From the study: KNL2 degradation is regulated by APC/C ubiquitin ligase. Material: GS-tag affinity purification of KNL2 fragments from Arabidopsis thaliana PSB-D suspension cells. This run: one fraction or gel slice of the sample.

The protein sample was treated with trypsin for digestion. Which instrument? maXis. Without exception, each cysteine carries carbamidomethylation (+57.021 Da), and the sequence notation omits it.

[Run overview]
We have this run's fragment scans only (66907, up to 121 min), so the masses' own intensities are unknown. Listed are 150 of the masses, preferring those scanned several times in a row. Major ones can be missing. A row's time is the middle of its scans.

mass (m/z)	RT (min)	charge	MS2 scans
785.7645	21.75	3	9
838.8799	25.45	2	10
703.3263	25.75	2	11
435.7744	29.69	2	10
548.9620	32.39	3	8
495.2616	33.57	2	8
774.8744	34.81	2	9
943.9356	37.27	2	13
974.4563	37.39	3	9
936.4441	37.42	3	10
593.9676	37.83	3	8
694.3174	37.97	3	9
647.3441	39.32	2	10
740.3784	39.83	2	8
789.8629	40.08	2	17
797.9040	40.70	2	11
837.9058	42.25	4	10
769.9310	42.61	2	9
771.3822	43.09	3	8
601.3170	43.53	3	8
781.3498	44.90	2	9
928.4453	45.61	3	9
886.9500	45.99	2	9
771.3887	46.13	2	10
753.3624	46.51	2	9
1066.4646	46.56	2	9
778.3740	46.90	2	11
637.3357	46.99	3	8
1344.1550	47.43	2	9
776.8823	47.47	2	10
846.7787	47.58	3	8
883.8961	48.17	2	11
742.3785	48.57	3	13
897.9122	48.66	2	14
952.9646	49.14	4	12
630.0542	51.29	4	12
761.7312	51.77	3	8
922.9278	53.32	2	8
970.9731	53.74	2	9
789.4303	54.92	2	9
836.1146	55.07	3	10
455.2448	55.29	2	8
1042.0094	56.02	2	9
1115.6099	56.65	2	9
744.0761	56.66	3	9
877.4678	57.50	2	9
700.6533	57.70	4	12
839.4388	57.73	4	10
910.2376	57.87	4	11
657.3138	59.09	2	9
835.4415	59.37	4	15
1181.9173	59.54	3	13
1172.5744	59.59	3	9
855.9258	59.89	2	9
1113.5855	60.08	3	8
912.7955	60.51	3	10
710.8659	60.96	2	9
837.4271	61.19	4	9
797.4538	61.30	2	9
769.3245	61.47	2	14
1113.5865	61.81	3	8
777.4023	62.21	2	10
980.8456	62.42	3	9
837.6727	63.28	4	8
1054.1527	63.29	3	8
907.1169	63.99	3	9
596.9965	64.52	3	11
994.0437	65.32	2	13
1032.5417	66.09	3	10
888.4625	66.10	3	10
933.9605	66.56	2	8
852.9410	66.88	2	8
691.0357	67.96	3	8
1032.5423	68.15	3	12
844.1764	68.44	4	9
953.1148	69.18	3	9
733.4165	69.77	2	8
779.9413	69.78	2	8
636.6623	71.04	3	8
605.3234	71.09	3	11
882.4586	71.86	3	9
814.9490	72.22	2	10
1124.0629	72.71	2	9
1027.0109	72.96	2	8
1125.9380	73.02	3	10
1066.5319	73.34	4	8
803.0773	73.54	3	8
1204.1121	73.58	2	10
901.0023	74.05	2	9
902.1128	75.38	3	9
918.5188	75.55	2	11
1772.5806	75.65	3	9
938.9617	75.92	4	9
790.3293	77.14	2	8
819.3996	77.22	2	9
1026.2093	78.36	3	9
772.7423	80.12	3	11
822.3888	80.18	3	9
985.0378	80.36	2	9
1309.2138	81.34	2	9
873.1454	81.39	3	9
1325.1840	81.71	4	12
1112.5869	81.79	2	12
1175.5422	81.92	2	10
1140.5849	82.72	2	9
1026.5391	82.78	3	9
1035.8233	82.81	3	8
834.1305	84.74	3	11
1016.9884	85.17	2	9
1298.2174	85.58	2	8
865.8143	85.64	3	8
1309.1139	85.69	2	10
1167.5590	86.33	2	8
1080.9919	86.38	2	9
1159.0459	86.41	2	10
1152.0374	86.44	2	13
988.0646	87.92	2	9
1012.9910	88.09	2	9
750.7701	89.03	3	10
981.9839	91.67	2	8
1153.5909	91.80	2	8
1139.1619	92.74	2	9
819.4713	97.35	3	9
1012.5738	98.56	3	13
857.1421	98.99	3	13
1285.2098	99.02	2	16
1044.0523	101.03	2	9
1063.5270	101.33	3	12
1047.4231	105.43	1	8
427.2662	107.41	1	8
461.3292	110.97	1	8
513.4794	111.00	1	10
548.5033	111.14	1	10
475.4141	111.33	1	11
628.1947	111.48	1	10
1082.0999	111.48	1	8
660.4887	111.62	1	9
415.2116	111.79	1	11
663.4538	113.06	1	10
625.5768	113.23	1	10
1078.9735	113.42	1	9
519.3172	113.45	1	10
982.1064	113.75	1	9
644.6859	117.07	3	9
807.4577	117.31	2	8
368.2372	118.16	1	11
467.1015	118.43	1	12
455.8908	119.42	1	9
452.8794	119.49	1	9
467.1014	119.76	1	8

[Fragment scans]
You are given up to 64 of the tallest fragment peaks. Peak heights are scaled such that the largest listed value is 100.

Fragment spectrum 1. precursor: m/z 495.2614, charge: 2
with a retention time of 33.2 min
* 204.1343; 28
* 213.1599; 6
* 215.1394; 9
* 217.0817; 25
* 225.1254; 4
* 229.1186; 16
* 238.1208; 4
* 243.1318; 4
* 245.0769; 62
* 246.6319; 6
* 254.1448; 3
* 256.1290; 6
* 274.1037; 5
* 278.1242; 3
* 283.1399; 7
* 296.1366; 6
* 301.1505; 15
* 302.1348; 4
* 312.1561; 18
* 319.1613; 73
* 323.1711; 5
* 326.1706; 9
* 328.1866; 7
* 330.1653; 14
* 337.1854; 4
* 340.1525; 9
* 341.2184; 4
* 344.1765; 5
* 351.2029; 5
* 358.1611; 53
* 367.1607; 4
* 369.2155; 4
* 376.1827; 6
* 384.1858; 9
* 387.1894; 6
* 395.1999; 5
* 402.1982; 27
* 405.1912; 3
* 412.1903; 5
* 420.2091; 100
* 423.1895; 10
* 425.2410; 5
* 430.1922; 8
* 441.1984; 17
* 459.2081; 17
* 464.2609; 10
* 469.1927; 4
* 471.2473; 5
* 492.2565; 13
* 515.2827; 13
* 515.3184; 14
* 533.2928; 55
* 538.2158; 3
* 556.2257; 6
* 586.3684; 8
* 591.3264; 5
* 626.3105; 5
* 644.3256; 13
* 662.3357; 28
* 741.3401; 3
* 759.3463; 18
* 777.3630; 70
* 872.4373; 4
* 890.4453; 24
Fragment ions: 204.1343: y2 +GK | 319.1613: y3 +D | 420.2091: y4 +T | 533.2928: y5 +L | 662.3357: y6 +E | 777.3630: y7 +D | 890.4453: y8 +L | 213.1599: b2 +VL | 328.1866: b3 +D | 301.1505: y3-H2O | 302.1348: y3-NH3 | 402.1982: y4-H2O | 515.2827: y5-H2O | 644.3256: y6-H2O | 759.3463: y7-H2O | 872.4373: y8-H2O | 215.1394: internal-LT | 217.0817: internal-TD | 225.1254: internal-EL-H2O | 229.1186: internal-LD | 243.1318: internal-EL | 245.0769: internal-DE | 274.1037: internal-TDG | 312.1561: internal-LTD-H2O | 330.1653: internal-LTD | 340.1525: internal-LDE-H2O | 358.1611: internal-LDE | 387.1894: internal-LTDG | 459.2081: internal-DELT | 471.2473: internal-LDEL
Candidate sequences:
* VLDELTDGK: 99%
Protein: Acetolactate synthase, chloroplastic (ALS, P17597)

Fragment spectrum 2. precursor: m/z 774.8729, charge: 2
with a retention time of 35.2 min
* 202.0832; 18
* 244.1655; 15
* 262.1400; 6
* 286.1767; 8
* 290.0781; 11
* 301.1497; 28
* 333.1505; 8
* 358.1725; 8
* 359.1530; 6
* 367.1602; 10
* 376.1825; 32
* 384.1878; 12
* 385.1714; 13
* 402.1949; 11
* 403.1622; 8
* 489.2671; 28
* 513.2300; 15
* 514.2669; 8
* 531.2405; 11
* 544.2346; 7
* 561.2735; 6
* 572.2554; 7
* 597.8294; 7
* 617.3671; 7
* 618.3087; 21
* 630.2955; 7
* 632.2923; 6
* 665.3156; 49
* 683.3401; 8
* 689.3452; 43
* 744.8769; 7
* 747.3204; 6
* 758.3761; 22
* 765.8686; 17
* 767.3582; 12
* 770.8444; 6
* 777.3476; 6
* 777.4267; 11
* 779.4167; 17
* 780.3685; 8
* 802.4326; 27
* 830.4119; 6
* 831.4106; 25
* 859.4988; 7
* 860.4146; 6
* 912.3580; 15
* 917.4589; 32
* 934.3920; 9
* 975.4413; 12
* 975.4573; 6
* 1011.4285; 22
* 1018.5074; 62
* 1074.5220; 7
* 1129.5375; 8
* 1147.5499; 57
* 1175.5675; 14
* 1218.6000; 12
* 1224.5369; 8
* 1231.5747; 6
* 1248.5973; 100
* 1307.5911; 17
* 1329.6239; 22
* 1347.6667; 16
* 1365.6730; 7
Fragment ions: 262.1400: y2 +DK | 376.1825: y3 +N | 489.2671: y4 +I | 618.3087: y5 +E | 689.3452: y6 +A | 802.4326: y7 +I | 917.4589: y8 +D | 1018.5074: y9 +T | 1147.5499: y10 +E | 1248.5973: y11 +T | 1347.6667: y12 +V | 202.0832: b2 +SN | 301.1497: b3 +V | 402.1949: b4 +T | 531.2405: b5 +E | 632.2923: b6 +T | 747.3204: b7 +D | 358.1725: y3-H2O | 359.1530: y3-NH3 | 1129.5375: y10-H2O | 1231.5747: y11-NH3 | 384.1878: b4-H2O | 385.1714: b4-NH3 | 513.2300: b5-H2O | 765.8686: p-H2O++
Candidate sequences:
* SNVTETDIAEINDK: 99%
Protein: Kinetochore-associated protein KNL-2 homolog (KNL2, F4KCE9)

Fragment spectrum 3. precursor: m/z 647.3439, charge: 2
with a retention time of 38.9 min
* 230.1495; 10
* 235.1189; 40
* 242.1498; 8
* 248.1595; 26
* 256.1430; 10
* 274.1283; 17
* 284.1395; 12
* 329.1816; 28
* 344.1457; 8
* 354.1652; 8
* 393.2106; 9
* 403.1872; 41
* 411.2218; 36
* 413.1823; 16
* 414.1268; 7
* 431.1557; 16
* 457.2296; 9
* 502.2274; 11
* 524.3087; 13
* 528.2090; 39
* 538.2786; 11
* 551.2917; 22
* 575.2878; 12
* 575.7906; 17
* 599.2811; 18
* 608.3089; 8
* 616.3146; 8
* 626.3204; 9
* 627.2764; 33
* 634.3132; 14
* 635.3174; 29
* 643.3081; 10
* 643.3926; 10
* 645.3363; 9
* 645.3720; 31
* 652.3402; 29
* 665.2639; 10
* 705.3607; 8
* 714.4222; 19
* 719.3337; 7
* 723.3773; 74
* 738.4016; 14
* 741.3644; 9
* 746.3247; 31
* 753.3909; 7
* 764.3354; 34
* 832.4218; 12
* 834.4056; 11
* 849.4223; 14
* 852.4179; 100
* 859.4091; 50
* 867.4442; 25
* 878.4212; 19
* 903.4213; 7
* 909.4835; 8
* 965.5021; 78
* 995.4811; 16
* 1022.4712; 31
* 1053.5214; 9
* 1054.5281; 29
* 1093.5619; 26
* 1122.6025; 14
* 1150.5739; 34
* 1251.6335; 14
Fragment ions: 551.2917: y4 | 652.3402: y5 +T | 723.3773: y6 +A | 852.4179: y7 +E | 965.5021: y8 +L | 1093.5619: y9 +Q | 329.1816: b3 +SLQ | 635.3174: y5-NH3 | 705.3607: y6-H2O | 834.4056: y7-H2O | 538.2786: y9-H2O++
Candidate sequences:
* SLQLEATTQFR: 99%
Protein: Importin subunit alpha-2 (IMPA2, F4JL11)

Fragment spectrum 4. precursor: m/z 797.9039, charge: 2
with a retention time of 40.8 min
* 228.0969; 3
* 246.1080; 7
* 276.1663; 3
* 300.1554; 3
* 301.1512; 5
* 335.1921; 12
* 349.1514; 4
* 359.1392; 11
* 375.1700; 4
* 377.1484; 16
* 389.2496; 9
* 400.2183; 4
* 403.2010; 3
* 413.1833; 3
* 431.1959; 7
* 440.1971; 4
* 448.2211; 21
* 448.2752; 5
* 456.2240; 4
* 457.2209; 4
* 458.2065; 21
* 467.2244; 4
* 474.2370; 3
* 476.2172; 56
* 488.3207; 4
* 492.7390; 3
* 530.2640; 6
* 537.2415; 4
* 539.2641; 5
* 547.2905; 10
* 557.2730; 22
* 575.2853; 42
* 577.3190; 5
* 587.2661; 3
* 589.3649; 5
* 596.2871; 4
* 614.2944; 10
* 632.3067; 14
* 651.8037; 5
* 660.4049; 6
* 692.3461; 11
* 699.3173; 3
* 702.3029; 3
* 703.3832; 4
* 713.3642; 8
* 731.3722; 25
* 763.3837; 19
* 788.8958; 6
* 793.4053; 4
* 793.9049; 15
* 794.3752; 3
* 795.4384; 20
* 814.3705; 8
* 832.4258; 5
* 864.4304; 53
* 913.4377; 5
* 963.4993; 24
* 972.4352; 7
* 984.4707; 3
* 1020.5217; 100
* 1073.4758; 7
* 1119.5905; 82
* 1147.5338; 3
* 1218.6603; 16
Fragment ions: 335.1921: y3 +STK | 448.2752: y4 +I | 577.3190: y5 +E | 692.3461: y6 +D | 763.3837: y7 +A | 864.4304: y8 +T | 963.4993: y9 +V | 1020.5217: y10 +G | 1119.5905: y11 +V | 1218.6603: y12 +V | 246.1080: b3 +TGS | 377.1484: b4 +M | 476.2172: b5 +V | 575.2853: b6 +V | 632.3067: b7 +G | 731.3722: b8 +V | 832.4258: b9 +T | 1147.5338: b12 +ADE | 228.0969: b3-H2O | 359.1392: b4-H2O | 458.2065: b5-H2O | 557.2730: b6-H2O | 614.2944: b7-H2O | 713.3642: b8-H2O | 349.1514: a4 | 448.2211: a5 | 547.2905: a6 | 703.3832: a8 | 788.8958: p-H2O++ | 375.1700: internal-GSMV
Candidate sequences:
* TGSMVVGVTADEISTK: 99%
Protein: External alternative NAD(P)H-ubiquinone oxidoreductase B4, mitochondrial (NDB4, Q9SKT7)

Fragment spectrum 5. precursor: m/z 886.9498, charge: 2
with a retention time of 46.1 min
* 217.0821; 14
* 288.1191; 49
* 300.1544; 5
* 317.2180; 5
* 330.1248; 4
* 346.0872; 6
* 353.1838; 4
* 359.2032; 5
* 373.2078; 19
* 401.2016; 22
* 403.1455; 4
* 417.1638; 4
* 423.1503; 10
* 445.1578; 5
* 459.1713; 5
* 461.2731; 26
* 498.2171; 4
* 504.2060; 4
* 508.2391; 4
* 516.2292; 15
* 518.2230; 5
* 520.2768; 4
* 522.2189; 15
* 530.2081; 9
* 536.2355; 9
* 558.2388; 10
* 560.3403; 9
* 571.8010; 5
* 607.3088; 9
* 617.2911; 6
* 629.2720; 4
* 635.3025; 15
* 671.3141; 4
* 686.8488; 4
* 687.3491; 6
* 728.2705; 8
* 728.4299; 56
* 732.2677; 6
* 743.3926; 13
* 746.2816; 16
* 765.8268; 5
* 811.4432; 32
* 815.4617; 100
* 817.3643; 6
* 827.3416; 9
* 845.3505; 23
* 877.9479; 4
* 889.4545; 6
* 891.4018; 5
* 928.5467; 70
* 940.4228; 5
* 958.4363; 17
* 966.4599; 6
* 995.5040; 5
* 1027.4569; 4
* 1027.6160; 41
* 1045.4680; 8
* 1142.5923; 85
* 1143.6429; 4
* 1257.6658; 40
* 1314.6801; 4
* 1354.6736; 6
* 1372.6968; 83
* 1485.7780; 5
Fragment ions: 815.4617: y6 | 928.5467: y7 +I | 330.1248: b3 +EAE | 417.1638: b4 +S | 845.3505: b8 | 958.4363: b9 +I | 827.3416: b8-H2O | 940.4228: b9-H2O | 817.3643: a8 | 877.9479: p-H2O++ | 288.1191: internal-AES | 401.2016: internal-AESI
Candidate sequences:
* EAESISNNIQRQQQK: 35%
* VTEASALFDVMYNRR via the M+1 peak: 5%
Protein: F20B24.9 (Q9SGY4), if the peptide is right

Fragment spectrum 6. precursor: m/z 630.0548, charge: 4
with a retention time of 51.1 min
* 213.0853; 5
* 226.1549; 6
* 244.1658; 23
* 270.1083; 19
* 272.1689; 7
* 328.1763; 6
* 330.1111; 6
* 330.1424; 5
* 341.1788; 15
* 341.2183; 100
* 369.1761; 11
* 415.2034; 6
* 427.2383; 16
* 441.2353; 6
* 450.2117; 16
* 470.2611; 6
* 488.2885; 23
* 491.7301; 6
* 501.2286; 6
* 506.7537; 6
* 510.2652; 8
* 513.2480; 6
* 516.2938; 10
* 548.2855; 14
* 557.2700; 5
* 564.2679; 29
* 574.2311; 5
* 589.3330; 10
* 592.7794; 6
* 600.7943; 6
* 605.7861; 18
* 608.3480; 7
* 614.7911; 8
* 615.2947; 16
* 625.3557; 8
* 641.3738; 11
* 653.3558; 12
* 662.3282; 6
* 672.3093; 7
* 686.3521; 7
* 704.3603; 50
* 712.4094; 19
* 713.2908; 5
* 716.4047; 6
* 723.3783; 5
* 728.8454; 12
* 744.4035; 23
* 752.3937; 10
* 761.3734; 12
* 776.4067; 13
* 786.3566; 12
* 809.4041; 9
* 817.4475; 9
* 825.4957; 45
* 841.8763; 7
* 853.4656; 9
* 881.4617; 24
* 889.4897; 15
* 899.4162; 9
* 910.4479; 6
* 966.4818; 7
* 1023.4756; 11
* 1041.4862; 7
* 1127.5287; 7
Fragment ions: 244.1658: y2 +PK | 341.2183: y3 +P | 488.2885: y4 +F | 589.3330: y5 +T | 704.3603: y6 +D | 817.4475: y7 +I | 548.2855: b4 | 744.4035: b6 +PV | 881.4617: b7 +H | 441.2353: b7++ | 506.7537: b8++ +M | 1127.5287: b9 +D | 564.2679: b9++ | 614.7911: b10++ +T | 728.8454: b12++ +LD | 786.3566: b13++ +D | 226.1549: y2-H2O | 686.3521: y6-H2O | 605.7861: b10-H2O++ | 662.3282: b11-H2O++ | 841.8763: b14-H2O++ | 716.4047: a6 | 853.4656: a7 | 516.2938: internal-YRPV
Candidate sequences:
* LDYRPVHMDTLDDEIDTFPPK: 99%
Protein: Succinate dehydrogenase [ubiquinone] flavoprotein subunit 1, mitochondrial (SDH1-1, O82663)

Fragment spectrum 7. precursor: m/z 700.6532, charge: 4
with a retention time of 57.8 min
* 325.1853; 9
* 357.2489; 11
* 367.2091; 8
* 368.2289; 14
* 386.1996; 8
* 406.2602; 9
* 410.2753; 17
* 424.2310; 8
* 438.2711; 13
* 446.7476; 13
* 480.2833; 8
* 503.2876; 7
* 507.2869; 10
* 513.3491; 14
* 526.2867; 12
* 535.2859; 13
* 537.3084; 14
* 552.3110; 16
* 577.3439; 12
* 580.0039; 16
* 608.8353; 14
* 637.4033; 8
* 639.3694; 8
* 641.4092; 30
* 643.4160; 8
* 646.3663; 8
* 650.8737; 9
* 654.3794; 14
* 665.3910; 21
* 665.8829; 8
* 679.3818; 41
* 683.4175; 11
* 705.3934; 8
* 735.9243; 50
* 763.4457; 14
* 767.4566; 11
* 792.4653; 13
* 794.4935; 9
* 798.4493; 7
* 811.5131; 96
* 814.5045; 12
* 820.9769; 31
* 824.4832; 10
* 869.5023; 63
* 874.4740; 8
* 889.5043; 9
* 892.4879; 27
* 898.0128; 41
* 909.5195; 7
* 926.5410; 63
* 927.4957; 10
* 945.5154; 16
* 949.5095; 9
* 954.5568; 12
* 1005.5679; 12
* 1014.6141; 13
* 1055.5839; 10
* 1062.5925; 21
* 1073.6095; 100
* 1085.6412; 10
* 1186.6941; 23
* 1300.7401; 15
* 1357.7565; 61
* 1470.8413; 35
Fragment ions: 357.2489: y3 +PLK | 513.3491: y4 +R | 641.4092: y5 +Q | 811.5131: y7 +GI | 406.2602: y7++ | 926.5410: y8 +D | 1073.6095: y9 +F | 537.3084: y9++ | 1186.6941: y10 +I | 1300.7401: y11 +N | 650.8737: y11++ | 1357.7565: y12 +G | 679.3818: y12++ | 1470.8413: y13 +L | 735.9243: y13++ | 792.4653: y14++ +I | 820.9769: y15++ +G | 869.5023: y16++ +P | 580.0039: y16+++ | 898.0128: y17++ +G | 954.5568: y18++ +L | 367.2091: b3 +THK | 577.3439: b5 +PL | 763.4457: b7 +SV | 892.4879: b8 +E | 446.7476: b8++ | 1005.5679: b9 +L | 503.2876: b9++ | 1062.5925: b10 +G | 608.8353: b12++ +PG | 794.4935: y7-NH3 | 909.5195: y8-NH3 | 889.5043: y17-NH3++ | 646.3663: b6-H2O | 874.4740: b8-H2O | 798.4493: b16-H2O++ | 325.1853: internal-LGPG | 438.2711: internal-PGILG | 526.2867: internal-PLSVE | 552.3110: internal-PGILGN | 639.3694: internal-PLSVEL
Candidate sequences:
* THKPLSVELGPGILGNIFDGIQRPLK: 99%
Protein: V-type proton ATPase catalytic subunit A (VHA-A, O23654)

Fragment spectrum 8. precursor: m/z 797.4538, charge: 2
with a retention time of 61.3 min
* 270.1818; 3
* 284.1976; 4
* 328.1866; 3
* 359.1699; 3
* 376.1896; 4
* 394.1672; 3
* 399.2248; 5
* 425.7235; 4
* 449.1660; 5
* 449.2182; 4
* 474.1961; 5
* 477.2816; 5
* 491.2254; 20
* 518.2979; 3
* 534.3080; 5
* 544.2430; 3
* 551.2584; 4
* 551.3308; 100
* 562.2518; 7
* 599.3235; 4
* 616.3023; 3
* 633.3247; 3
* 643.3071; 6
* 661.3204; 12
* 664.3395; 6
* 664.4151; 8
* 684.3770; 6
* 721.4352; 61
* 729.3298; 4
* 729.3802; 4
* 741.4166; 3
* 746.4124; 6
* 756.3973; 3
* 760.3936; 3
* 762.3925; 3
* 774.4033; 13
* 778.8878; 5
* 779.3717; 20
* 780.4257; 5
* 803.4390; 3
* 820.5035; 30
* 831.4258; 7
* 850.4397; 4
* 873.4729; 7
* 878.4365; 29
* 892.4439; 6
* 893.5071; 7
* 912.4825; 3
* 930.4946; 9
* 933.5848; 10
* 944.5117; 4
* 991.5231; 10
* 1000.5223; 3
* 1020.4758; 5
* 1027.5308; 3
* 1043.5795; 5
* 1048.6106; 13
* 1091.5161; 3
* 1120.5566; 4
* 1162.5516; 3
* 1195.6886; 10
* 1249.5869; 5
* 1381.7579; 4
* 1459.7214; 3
Fragment ions: 551.3308: y5 | 664.4151: y6 +I | 721.4352: y7 +G | 820.5035: y8 +V | 933.5848: y9 +L | 1048.6106: y10 +D | 1195.6886: y11 +F | 1381.7579: y13 +GE | 270.1818: b3 +VLG | 399.2248: b4 +E | 661.3204: b6 +FD | 774.4033: b7 +L | 873.4729: b8 +V | 930.4946: b9 +G | 1043.5795: b10 +I | 534.3080: y5-NH3 | 643.3071: b6-H2O | 756.3973: b7-H2O | 912.4825: b9-H2O | 633.3247: a6 | 746.4124: a7 | 328.1866: internal-DLV | 376.1896: internal-FDL | 449.1660: internal-GEFD
Candidate sequences:
* VLGEFDLVGIPPAPR(me): 85%
Protein: Heat shock 70 kDa protein 9, mitochondrial (HSP70-9, Q8GUM2)

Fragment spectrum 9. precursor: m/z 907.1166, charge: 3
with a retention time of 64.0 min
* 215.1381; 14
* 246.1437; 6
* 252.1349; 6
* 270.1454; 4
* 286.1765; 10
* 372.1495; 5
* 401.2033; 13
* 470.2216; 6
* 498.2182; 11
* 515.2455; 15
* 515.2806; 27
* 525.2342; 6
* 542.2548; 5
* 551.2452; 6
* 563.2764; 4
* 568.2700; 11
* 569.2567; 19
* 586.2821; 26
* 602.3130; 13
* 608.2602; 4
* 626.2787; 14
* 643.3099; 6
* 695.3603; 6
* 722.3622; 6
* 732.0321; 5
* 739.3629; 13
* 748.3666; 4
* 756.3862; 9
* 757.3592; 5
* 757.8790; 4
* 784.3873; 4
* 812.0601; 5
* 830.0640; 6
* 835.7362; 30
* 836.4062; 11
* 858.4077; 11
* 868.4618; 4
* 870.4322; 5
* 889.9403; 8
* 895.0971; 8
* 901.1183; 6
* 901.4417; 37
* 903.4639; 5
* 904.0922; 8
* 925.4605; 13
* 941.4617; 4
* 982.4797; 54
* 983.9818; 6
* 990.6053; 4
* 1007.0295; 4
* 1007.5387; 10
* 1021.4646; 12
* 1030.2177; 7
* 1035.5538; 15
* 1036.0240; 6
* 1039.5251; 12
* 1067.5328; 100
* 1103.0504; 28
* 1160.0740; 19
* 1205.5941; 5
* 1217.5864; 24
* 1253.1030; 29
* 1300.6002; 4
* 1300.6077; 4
Fragment ions: 563.2764: y6 | 757.3592: y8 +GH | 858.4077: y9 +T | 1021.4646: y10 +Y | 1205.5941: y12 +AL | 695.3603: y14++ +IA | 889.9403: y17++ +M(ox)EI | 925.4605: y18++ +A | 982.4797: y19++ +N | 1067.5328: y21++ +GL | 1103.0504: y22++ +A | 1160.0740: y23++ +N | 1217.5864: y24++ +D | 812.0601: y24+++ | 1253.1030: y25++ +A | 835.7362: y25+++ | 215.1381: b2 +TL | 286.1765: b3 +A | 401.2033: b4 +D | 515.2455: b5 +N | 586.2821: b6 +A | 643.3099: b7 +G | 756.3862: b8 +L | 870.4322: b9 +N | 941.4617: b10 +A | 498.2182: b5-NH3 | 568.2700: b6-H2O | 569.2567: b6-NH3 | 626.2787: b7-NH3 | 739.3629: b8-NH3 | 901.1183: p-H2O+++ | 901.4417: p-NH3+++ | 372.1495: internal-ADNA
Candidate sequences:
* TLADNAGLNAM(ox)EIIAALYTGHGSGNTK: 99%
Protein: T-complex protein 1 subunit theta (CCT8, Q94K05)

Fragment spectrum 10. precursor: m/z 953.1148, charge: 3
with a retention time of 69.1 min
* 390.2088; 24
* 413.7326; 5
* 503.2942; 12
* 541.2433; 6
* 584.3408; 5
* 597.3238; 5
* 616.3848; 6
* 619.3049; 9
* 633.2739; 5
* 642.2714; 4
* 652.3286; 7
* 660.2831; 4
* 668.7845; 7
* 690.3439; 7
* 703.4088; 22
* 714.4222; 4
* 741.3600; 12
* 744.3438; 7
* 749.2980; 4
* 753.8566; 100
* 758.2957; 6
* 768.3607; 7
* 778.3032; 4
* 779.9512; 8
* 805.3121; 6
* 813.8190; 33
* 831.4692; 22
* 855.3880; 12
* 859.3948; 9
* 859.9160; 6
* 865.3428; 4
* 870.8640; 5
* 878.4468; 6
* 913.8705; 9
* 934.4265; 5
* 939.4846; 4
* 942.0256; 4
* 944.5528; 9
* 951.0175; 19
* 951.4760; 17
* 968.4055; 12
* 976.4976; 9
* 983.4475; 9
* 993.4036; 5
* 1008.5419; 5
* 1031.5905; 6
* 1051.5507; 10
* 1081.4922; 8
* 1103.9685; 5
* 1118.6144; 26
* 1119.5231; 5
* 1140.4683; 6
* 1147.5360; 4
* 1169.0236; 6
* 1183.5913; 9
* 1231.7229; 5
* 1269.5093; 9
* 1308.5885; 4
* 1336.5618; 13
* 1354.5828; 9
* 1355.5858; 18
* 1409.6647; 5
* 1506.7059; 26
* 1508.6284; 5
Fragment ions: 390.2088: y3 +SQR | 503.2942: y4 +I | 616.3848: y5 +L | 703.4088: y6 +S | 831.4692: y7 +Q | 944.5528: y8 +I | 1031.5905: y9 +S | 1118.6144: y10 +S | 1231.7229: y11 +I | 778.3032: b7 | 865.3428: b8 +S | 993.4036: b9 +Q | 1140.4683: b10 +F | 1269.5093: b11 +E
Candidate sequences:
* PAFDAEM(ox)SQFENNEISSIQSLISQR: 99%
Protein: DNA polymerase epsilon subunit B (DPB2, Q500V9)

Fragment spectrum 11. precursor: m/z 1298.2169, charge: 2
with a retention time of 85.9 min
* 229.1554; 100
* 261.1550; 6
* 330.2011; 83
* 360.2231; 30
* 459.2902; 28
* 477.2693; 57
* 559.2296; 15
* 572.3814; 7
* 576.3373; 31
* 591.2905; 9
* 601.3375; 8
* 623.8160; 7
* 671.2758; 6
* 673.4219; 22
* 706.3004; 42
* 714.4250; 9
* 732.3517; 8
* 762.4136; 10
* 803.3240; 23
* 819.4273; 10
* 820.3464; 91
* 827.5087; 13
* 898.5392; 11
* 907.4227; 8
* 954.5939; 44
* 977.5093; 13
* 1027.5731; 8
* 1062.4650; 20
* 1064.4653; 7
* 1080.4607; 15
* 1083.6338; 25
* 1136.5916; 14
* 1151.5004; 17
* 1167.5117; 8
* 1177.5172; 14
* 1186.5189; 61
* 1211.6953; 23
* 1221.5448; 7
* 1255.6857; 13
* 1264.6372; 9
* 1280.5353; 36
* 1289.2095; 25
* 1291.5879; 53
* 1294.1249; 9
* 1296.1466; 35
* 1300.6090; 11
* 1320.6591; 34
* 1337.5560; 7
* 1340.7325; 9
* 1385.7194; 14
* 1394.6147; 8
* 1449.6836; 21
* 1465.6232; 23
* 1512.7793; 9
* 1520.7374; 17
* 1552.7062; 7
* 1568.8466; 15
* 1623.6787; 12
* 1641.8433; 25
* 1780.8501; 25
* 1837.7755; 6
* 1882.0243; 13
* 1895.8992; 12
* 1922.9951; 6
Fragment ions: 261.1550: y2 +NK | 360.2231: y3 +V | 459.2902: y4 +V | 572.3814: y5 +L | 673.4219: y6 +T | 954.5939: y9 +PLA | 1083.6338: y10 +E | 1211.6953: y11 +Q | 1340.7325: y12 +E | 1568.8466: y14 +DI | 1882.0243: y17 +IAE | 601.3375: b6 | 714.4250: b7 +I | 827.5087: b8 +I | 898.5392: b9 +A | 1027.5731: b10 +E | 1255.6857: b12 +DI | 1512.7793: b14 +EQ | 1641.8433: b15 +E | 1922.9951: b18 +PLA | 1289.2095: p-H2O++
Candidate sequences:
* GGYPLLIIAEDIEQEPLATLVVNK: 50%
* GGYPLLILAEDIEQEPLATLVVNK: 50%
Protein: Chaperonin 60 subunit beta 3, chloroplastic (CPN60B3, C0Z361)

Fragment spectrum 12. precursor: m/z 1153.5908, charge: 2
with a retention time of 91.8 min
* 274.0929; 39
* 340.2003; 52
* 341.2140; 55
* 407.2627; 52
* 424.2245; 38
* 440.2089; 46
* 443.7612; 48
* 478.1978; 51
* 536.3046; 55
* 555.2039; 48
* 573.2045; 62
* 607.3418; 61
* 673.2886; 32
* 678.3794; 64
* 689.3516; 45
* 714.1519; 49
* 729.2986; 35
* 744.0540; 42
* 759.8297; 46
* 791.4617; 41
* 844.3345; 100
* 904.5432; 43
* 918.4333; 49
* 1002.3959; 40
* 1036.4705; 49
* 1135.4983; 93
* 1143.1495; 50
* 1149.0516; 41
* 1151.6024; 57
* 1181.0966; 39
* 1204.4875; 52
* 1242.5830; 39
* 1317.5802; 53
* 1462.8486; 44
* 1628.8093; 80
Fragment ions: 407.2627: y3 +FLK | 536.3046: y4 +E | 607.3418: y5 +A | 678.3794: y6 +A | 791.4617: y7 +L | 904.5432: y8 +L | 1462.8486: y14 | 729.2986: b7 | 844.3345: b8 +D | 1002.3959: b10 +GT | 1204.4875: b12 +TT | 1628.8093: b16 | 555.2039: b5-H2O
Candidate sequences:
* (+26)-SQDSEVGDGTTTVVLLAAEFLK: 85%
Protein: T-complex protein 1 subunit eta (CCT7, Q9SF16)

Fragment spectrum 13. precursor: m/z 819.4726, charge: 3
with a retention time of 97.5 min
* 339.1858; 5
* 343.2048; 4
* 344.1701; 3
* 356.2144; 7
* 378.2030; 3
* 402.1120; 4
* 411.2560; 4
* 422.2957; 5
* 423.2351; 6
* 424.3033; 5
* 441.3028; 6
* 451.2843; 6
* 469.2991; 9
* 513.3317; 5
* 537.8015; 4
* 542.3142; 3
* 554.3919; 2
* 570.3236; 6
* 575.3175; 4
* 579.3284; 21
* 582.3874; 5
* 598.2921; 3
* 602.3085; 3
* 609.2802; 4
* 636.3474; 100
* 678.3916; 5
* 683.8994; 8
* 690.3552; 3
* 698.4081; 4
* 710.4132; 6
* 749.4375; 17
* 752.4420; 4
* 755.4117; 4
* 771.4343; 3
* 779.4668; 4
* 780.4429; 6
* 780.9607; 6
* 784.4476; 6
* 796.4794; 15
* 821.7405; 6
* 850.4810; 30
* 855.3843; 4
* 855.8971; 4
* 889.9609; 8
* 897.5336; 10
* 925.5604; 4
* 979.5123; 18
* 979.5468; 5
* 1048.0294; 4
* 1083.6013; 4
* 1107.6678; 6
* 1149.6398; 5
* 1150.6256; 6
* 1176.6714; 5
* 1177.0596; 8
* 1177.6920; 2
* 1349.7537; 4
Fragment ions: 423.2351: y3 +FTR | 579.3284: y5 +GV | 636.3474: y6 +G | 749.4375: y7 +L | 850.4810: y8 +T | 979.5123: y9 +E | 1149.6398: y11 +GI | 575.3175: y11++ | 1349.7537: y13 +SL | 780.4429: y15++ +PL | 356.2144: b3 +ELL | 469.2991: b4 +L | 582.3874: b5 +L | 796.4794: b7 +DV | 897.5336: b8 +T | 1107.6678: b10 +PL | 537.8015: y10-H2O++ | 771.4343: y15-H2O++ | 451.2843: b4-H2O | 1176.6714: b11-H2O | 554.3919: a5
Candidate sequences:
* ELLLLDVTPLSLGIETLGGVFTR: 99%
Protein: Heat shock 70 kDa protein 10, mitochondrial (HSP70-10, Q9LDZ0)

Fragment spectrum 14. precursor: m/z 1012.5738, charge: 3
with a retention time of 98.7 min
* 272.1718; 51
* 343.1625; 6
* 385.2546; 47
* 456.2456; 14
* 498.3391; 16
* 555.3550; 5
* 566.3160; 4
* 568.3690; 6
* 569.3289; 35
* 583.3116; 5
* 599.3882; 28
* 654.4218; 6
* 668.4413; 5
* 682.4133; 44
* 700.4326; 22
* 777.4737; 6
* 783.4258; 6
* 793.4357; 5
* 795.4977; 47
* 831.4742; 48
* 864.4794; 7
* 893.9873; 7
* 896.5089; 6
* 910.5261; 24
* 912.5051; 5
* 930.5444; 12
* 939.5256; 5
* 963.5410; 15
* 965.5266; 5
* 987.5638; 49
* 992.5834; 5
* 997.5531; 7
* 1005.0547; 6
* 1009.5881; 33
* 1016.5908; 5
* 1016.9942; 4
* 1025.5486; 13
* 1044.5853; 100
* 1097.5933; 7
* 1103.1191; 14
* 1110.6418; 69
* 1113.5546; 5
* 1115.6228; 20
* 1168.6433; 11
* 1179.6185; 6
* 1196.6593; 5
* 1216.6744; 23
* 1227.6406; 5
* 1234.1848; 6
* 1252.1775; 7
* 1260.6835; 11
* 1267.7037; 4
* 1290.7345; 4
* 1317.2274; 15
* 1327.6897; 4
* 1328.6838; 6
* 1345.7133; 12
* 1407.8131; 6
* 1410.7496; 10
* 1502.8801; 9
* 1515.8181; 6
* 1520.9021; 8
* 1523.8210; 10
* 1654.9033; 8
Fragment ions: 272.1718: y2 +PR | 385.2546: y3 +I | 498.3391: y4 +L | 599.3882: y5 +T | 700.4326: y6 +T | 831.4742: y7 +M | 930.5444: y8 +V | 987.5638: y9 +G | 1044.5853: y10 +G | 1115.6228: y11 +A | 1216.6744: y12 +T | 1345.7133: y13 +E | 1515.8181: y15 +GL | 963.5410: y19++ | 1234.1848: y24++ | 1290.7345: y25++ +L | 343.1625: b3 +VQD | 456.2456: b4 +L | 569.3289: b5 +L | 682.4133: b6 +L | 795.4977: b7 +L | 910.5261: b8 +D | 1009.5881: b9 +V | 1110.6418: b10 +T | 1407.8131: b13 +PLS | 1520.9021: b14 +L | 1328.6838: y13-NH3 | 1005.0547: y20-H2O++ | 1168.6433: y23-H2O++ | 1502.8801: b14-H2O | 654.4218: a6
Candidate sequences:
* VQDLLLLDVTPLSLGLETAGGVMTTLIPR: 99%
Protein: Heat shock 70 kDa protein 1 (HSP70-1, P22953)

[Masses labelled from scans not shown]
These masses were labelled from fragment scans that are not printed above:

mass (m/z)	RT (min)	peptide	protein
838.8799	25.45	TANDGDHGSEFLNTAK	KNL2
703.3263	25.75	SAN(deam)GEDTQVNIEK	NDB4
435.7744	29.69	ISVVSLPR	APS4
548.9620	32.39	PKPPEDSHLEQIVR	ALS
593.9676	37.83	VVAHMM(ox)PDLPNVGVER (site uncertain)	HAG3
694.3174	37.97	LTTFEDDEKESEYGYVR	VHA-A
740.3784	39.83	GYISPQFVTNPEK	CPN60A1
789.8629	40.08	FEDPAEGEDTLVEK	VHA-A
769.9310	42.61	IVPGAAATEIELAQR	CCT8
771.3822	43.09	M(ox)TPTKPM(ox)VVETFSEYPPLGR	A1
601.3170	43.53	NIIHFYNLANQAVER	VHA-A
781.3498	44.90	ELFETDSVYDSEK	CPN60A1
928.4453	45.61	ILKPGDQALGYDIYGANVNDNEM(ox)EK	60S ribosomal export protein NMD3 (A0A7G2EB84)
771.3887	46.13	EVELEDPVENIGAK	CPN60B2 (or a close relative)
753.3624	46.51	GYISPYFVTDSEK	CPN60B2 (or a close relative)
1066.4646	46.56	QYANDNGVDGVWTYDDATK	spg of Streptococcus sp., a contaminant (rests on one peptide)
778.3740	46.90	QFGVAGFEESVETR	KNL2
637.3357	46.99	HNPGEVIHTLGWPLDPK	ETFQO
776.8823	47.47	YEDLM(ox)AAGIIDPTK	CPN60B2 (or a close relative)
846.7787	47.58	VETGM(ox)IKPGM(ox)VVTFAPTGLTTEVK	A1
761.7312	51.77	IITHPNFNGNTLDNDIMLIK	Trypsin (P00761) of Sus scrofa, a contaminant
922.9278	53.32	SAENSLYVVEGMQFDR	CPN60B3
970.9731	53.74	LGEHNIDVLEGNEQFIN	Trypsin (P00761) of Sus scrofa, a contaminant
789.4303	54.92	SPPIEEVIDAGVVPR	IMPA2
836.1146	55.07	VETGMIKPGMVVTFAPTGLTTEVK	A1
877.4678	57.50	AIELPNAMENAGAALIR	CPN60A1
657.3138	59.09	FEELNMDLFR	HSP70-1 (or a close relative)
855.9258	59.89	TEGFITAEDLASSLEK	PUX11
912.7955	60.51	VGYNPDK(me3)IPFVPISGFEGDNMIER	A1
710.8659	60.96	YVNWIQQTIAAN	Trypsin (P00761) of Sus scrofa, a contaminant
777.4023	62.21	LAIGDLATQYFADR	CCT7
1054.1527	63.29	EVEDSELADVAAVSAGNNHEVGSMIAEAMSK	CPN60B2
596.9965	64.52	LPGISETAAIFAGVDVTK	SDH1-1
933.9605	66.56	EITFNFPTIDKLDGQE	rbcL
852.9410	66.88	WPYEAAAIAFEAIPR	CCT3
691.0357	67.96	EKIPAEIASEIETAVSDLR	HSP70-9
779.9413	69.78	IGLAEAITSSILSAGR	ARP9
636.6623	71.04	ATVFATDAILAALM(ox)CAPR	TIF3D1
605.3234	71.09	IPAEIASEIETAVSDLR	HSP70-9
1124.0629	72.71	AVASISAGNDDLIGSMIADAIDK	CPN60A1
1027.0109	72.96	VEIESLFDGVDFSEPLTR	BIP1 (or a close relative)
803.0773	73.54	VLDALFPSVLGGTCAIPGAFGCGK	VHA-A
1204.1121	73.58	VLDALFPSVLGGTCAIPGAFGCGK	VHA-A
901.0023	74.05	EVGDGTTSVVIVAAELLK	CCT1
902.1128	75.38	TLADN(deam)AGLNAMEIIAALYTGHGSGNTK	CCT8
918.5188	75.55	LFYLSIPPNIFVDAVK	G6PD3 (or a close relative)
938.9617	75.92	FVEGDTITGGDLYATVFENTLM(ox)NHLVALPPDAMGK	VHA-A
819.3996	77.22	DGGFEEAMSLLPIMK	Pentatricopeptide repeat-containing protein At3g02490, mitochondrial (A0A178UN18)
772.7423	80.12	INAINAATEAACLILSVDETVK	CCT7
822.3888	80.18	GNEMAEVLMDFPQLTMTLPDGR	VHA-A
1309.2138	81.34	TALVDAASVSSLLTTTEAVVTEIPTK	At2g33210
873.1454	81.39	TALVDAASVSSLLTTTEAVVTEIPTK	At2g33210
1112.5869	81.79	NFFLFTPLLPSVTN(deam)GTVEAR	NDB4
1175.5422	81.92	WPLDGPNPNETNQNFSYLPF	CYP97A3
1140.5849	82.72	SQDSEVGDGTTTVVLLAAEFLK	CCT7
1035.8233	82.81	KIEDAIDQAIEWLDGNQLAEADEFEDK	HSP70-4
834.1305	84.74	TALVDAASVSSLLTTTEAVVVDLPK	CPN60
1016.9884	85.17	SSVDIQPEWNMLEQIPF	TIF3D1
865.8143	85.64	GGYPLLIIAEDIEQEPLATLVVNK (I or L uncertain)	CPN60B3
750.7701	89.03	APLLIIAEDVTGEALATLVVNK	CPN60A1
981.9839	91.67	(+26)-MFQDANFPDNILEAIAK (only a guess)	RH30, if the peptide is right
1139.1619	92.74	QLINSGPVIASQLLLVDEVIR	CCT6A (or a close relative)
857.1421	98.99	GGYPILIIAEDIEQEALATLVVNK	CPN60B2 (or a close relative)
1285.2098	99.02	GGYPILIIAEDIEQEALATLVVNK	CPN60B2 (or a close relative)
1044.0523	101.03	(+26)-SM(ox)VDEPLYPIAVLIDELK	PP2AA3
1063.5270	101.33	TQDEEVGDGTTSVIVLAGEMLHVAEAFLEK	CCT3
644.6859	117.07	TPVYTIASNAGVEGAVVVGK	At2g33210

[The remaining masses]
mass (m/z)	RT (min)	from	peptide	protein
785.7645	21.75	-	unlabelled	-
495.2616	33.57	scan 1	VLDELTDGK	ALS
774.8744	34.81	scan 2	SNVTETDIAEINDK	KNL2
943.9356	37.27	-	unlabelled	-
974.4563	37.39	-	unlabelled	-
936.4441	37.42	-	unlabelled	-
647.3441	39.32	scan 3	SLQLEATTQFR	IMPA2
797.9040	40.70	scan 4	TGSMVVGVTADEISTK	NDB4
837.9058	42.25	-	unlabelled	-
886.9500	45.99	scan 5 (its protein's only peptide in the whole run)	EAESISNNIQRQQQK (only a guess)	F20B24.9 (Q9SGY4), if the peptide is right (rests on one peptide)
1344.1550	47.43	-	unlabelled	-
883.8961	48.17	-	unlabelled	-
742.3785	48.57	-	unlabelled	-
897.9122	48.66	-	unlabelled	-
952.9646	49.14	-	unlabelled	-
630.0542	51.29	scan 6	LDYRPVHMDTLDDEIDTFPPK	SDH1-1
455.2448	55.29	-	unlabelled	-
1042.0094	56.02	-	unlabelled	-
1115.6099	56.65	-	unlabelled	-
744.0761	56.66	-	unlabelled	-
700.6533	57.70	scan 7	THKPLSVELGPGILGNIFDGIQRPLK	VHA-A
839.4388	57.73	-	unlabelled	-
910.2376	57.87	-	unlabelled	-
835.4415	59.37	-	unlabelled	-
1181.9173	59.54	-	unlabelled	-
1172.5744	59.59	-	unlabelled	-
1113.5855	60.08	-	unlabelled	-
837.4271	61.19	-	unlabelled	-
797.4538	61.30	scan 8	VLGEFDLVGIPPAPR(me)	HSP70-9
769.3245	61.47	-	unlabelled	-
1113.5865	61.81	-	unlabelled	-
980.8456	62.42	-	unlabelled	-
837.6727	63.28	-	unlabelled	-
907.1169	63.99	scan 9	TLADNAGLNAM(ox)EIIAALYTGHGSGNTK	CCT8
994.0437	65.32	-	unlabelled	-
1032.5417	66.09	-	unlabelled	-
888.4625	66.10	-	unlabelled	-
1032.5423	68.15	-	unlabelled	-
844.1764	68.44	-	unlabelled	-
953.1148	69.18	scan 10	PAFDAEM(ox)SQFENNEISSIQSLISQR	DPB2
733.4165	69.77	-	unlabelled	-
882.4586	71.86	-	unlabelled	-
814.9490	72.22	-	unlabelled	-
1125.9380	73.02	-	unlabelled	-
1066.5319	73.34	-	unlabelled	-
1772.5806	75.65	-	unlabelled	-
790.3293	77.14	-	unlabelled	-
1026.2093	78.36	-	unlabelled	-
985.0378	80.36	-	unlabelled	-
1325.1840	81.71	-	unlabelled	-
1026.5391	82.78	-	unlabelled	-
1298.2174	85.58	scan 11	GGYPLLIIAEDIEQEPLATLVVNK (I or L uncertain)	CPN60B3
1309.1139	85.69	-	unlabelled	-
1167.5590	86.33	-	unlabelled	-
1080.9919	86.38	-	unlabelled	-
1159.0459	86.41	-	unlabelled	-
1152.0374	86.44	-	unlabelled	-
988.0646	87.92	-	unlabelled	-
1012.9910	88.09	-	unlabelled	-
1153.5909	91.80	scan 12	(+26)-SQDSEVGDGTTTVVLLAAEFLK	CCT7
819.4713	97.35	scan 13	ELLLLDVTPLSLGIETLGGVFTR	HSP70-10
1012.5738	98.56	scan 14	VQDLLLLDVTPLSLGLETAGGVMTTLIPR	HSP70-1
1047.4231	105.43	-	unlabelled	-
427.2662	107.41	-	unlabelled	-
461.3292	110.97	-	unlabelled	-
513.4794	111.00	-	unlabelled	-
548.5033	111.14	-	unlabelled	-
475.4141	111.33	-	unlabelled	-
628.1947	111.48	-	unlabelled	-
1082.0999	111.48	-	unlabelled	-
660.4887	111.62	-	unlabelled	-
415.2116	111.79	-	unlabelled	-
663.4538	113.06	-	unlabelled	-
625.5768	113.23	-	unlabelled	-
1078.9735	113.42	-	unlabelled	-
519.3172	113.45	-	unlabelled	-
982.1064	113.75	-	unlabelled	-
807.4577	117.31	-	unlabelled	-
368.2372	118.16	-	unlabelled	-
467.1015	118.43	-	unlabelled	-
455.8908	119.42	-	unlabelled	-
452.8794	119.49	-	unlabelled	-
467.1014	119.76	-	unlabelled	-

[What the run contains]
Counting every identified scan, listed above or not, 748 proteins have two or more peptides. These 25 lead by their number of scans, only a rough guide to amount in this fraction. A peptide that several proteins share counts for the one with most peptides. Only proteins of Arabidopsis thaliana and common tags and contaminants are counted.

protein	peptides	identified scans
V-type proton ATPase catalytic subunit A (VHA-A, O23654)	75	776
Succinate dehydrogenase [ubiquinone] flavoprotein subunit 1, mitochondrial (SDH1-1, O82663)	59	452
Chaperonin 60 subunit beta 2, chloroplastic (CPN60B2, Q9LJE4)	30	358
Chaperonin CPN60, mitochondrial (CPN60, P29197)	43	342
Heat shock 70 kDa protein 1 (HSP70-1, P22953)	39	304
Chaperonin 60 subunit alpha 1, chloroplastic (CPN60A1, P21238)	35	270
Kinetochore-associated protein KNL-2 homolog (KNL2, F4KCE9)	26	266
T-complex protein 1 subunit eta (CCT7, Q9SF16)	32	243
Acetolactate synthase, chloroplastic (ALS, P17597)	39	238
Elongator complex protein 3 (HAG3, Q93ZR1)	45	217
T-complex protein 1 subunit alpha (CCT1, P28769)	25	208
External alternative NAD(P)H-ubiquinone oxidoreductase B4, mitochondrial (NDB4, Q9SKT7)	39	204
Elongation factor 1-alpha 1 (A1, P0DH99)	29	198
DEAD-box ATP-dependent RNA helicase 38 (RH38, Q93ZG7)	35	195
Trypsin (P00761, Sus scrofa), a common contaminant	26	186
Eukaryotic translation initiation factor 3 subunit D (TIF3D1, P56820)	26	181
Importin subunit alpha-2 (IMPA2, F4JL11)	39	179
T-complex protein 1 subunit gamma (CCT3, Q84WV1)	28	177
T-complex protein 1 subunit theta (CCT8, Q94K05)	29	171
Serine/threonine-protein phosphatase 2A 65 kDa regulatory subunit A beta isoform (PP2AA2, Q38950)	31	170
Chaperonin CPN60-like 1, mitochondrial (At2g33210, Q8L7B5)	21	170
Starch synthase 1, chloroplastic/amyloplastic (SS1, Q9FNF2)	34	159
Heat shock 70 kDa protein 10, mitochondrial (HSP70-10, Q9LDZ0)	27	159
Pentatricopeptide repeat-containing protein At1g26460, mitochondrial (At1g26460, Q9FZD1)	38	158
60S ribosomal export protein NMD3 (AT9943_LOCUS6298, A0A7G2EB84)	35	158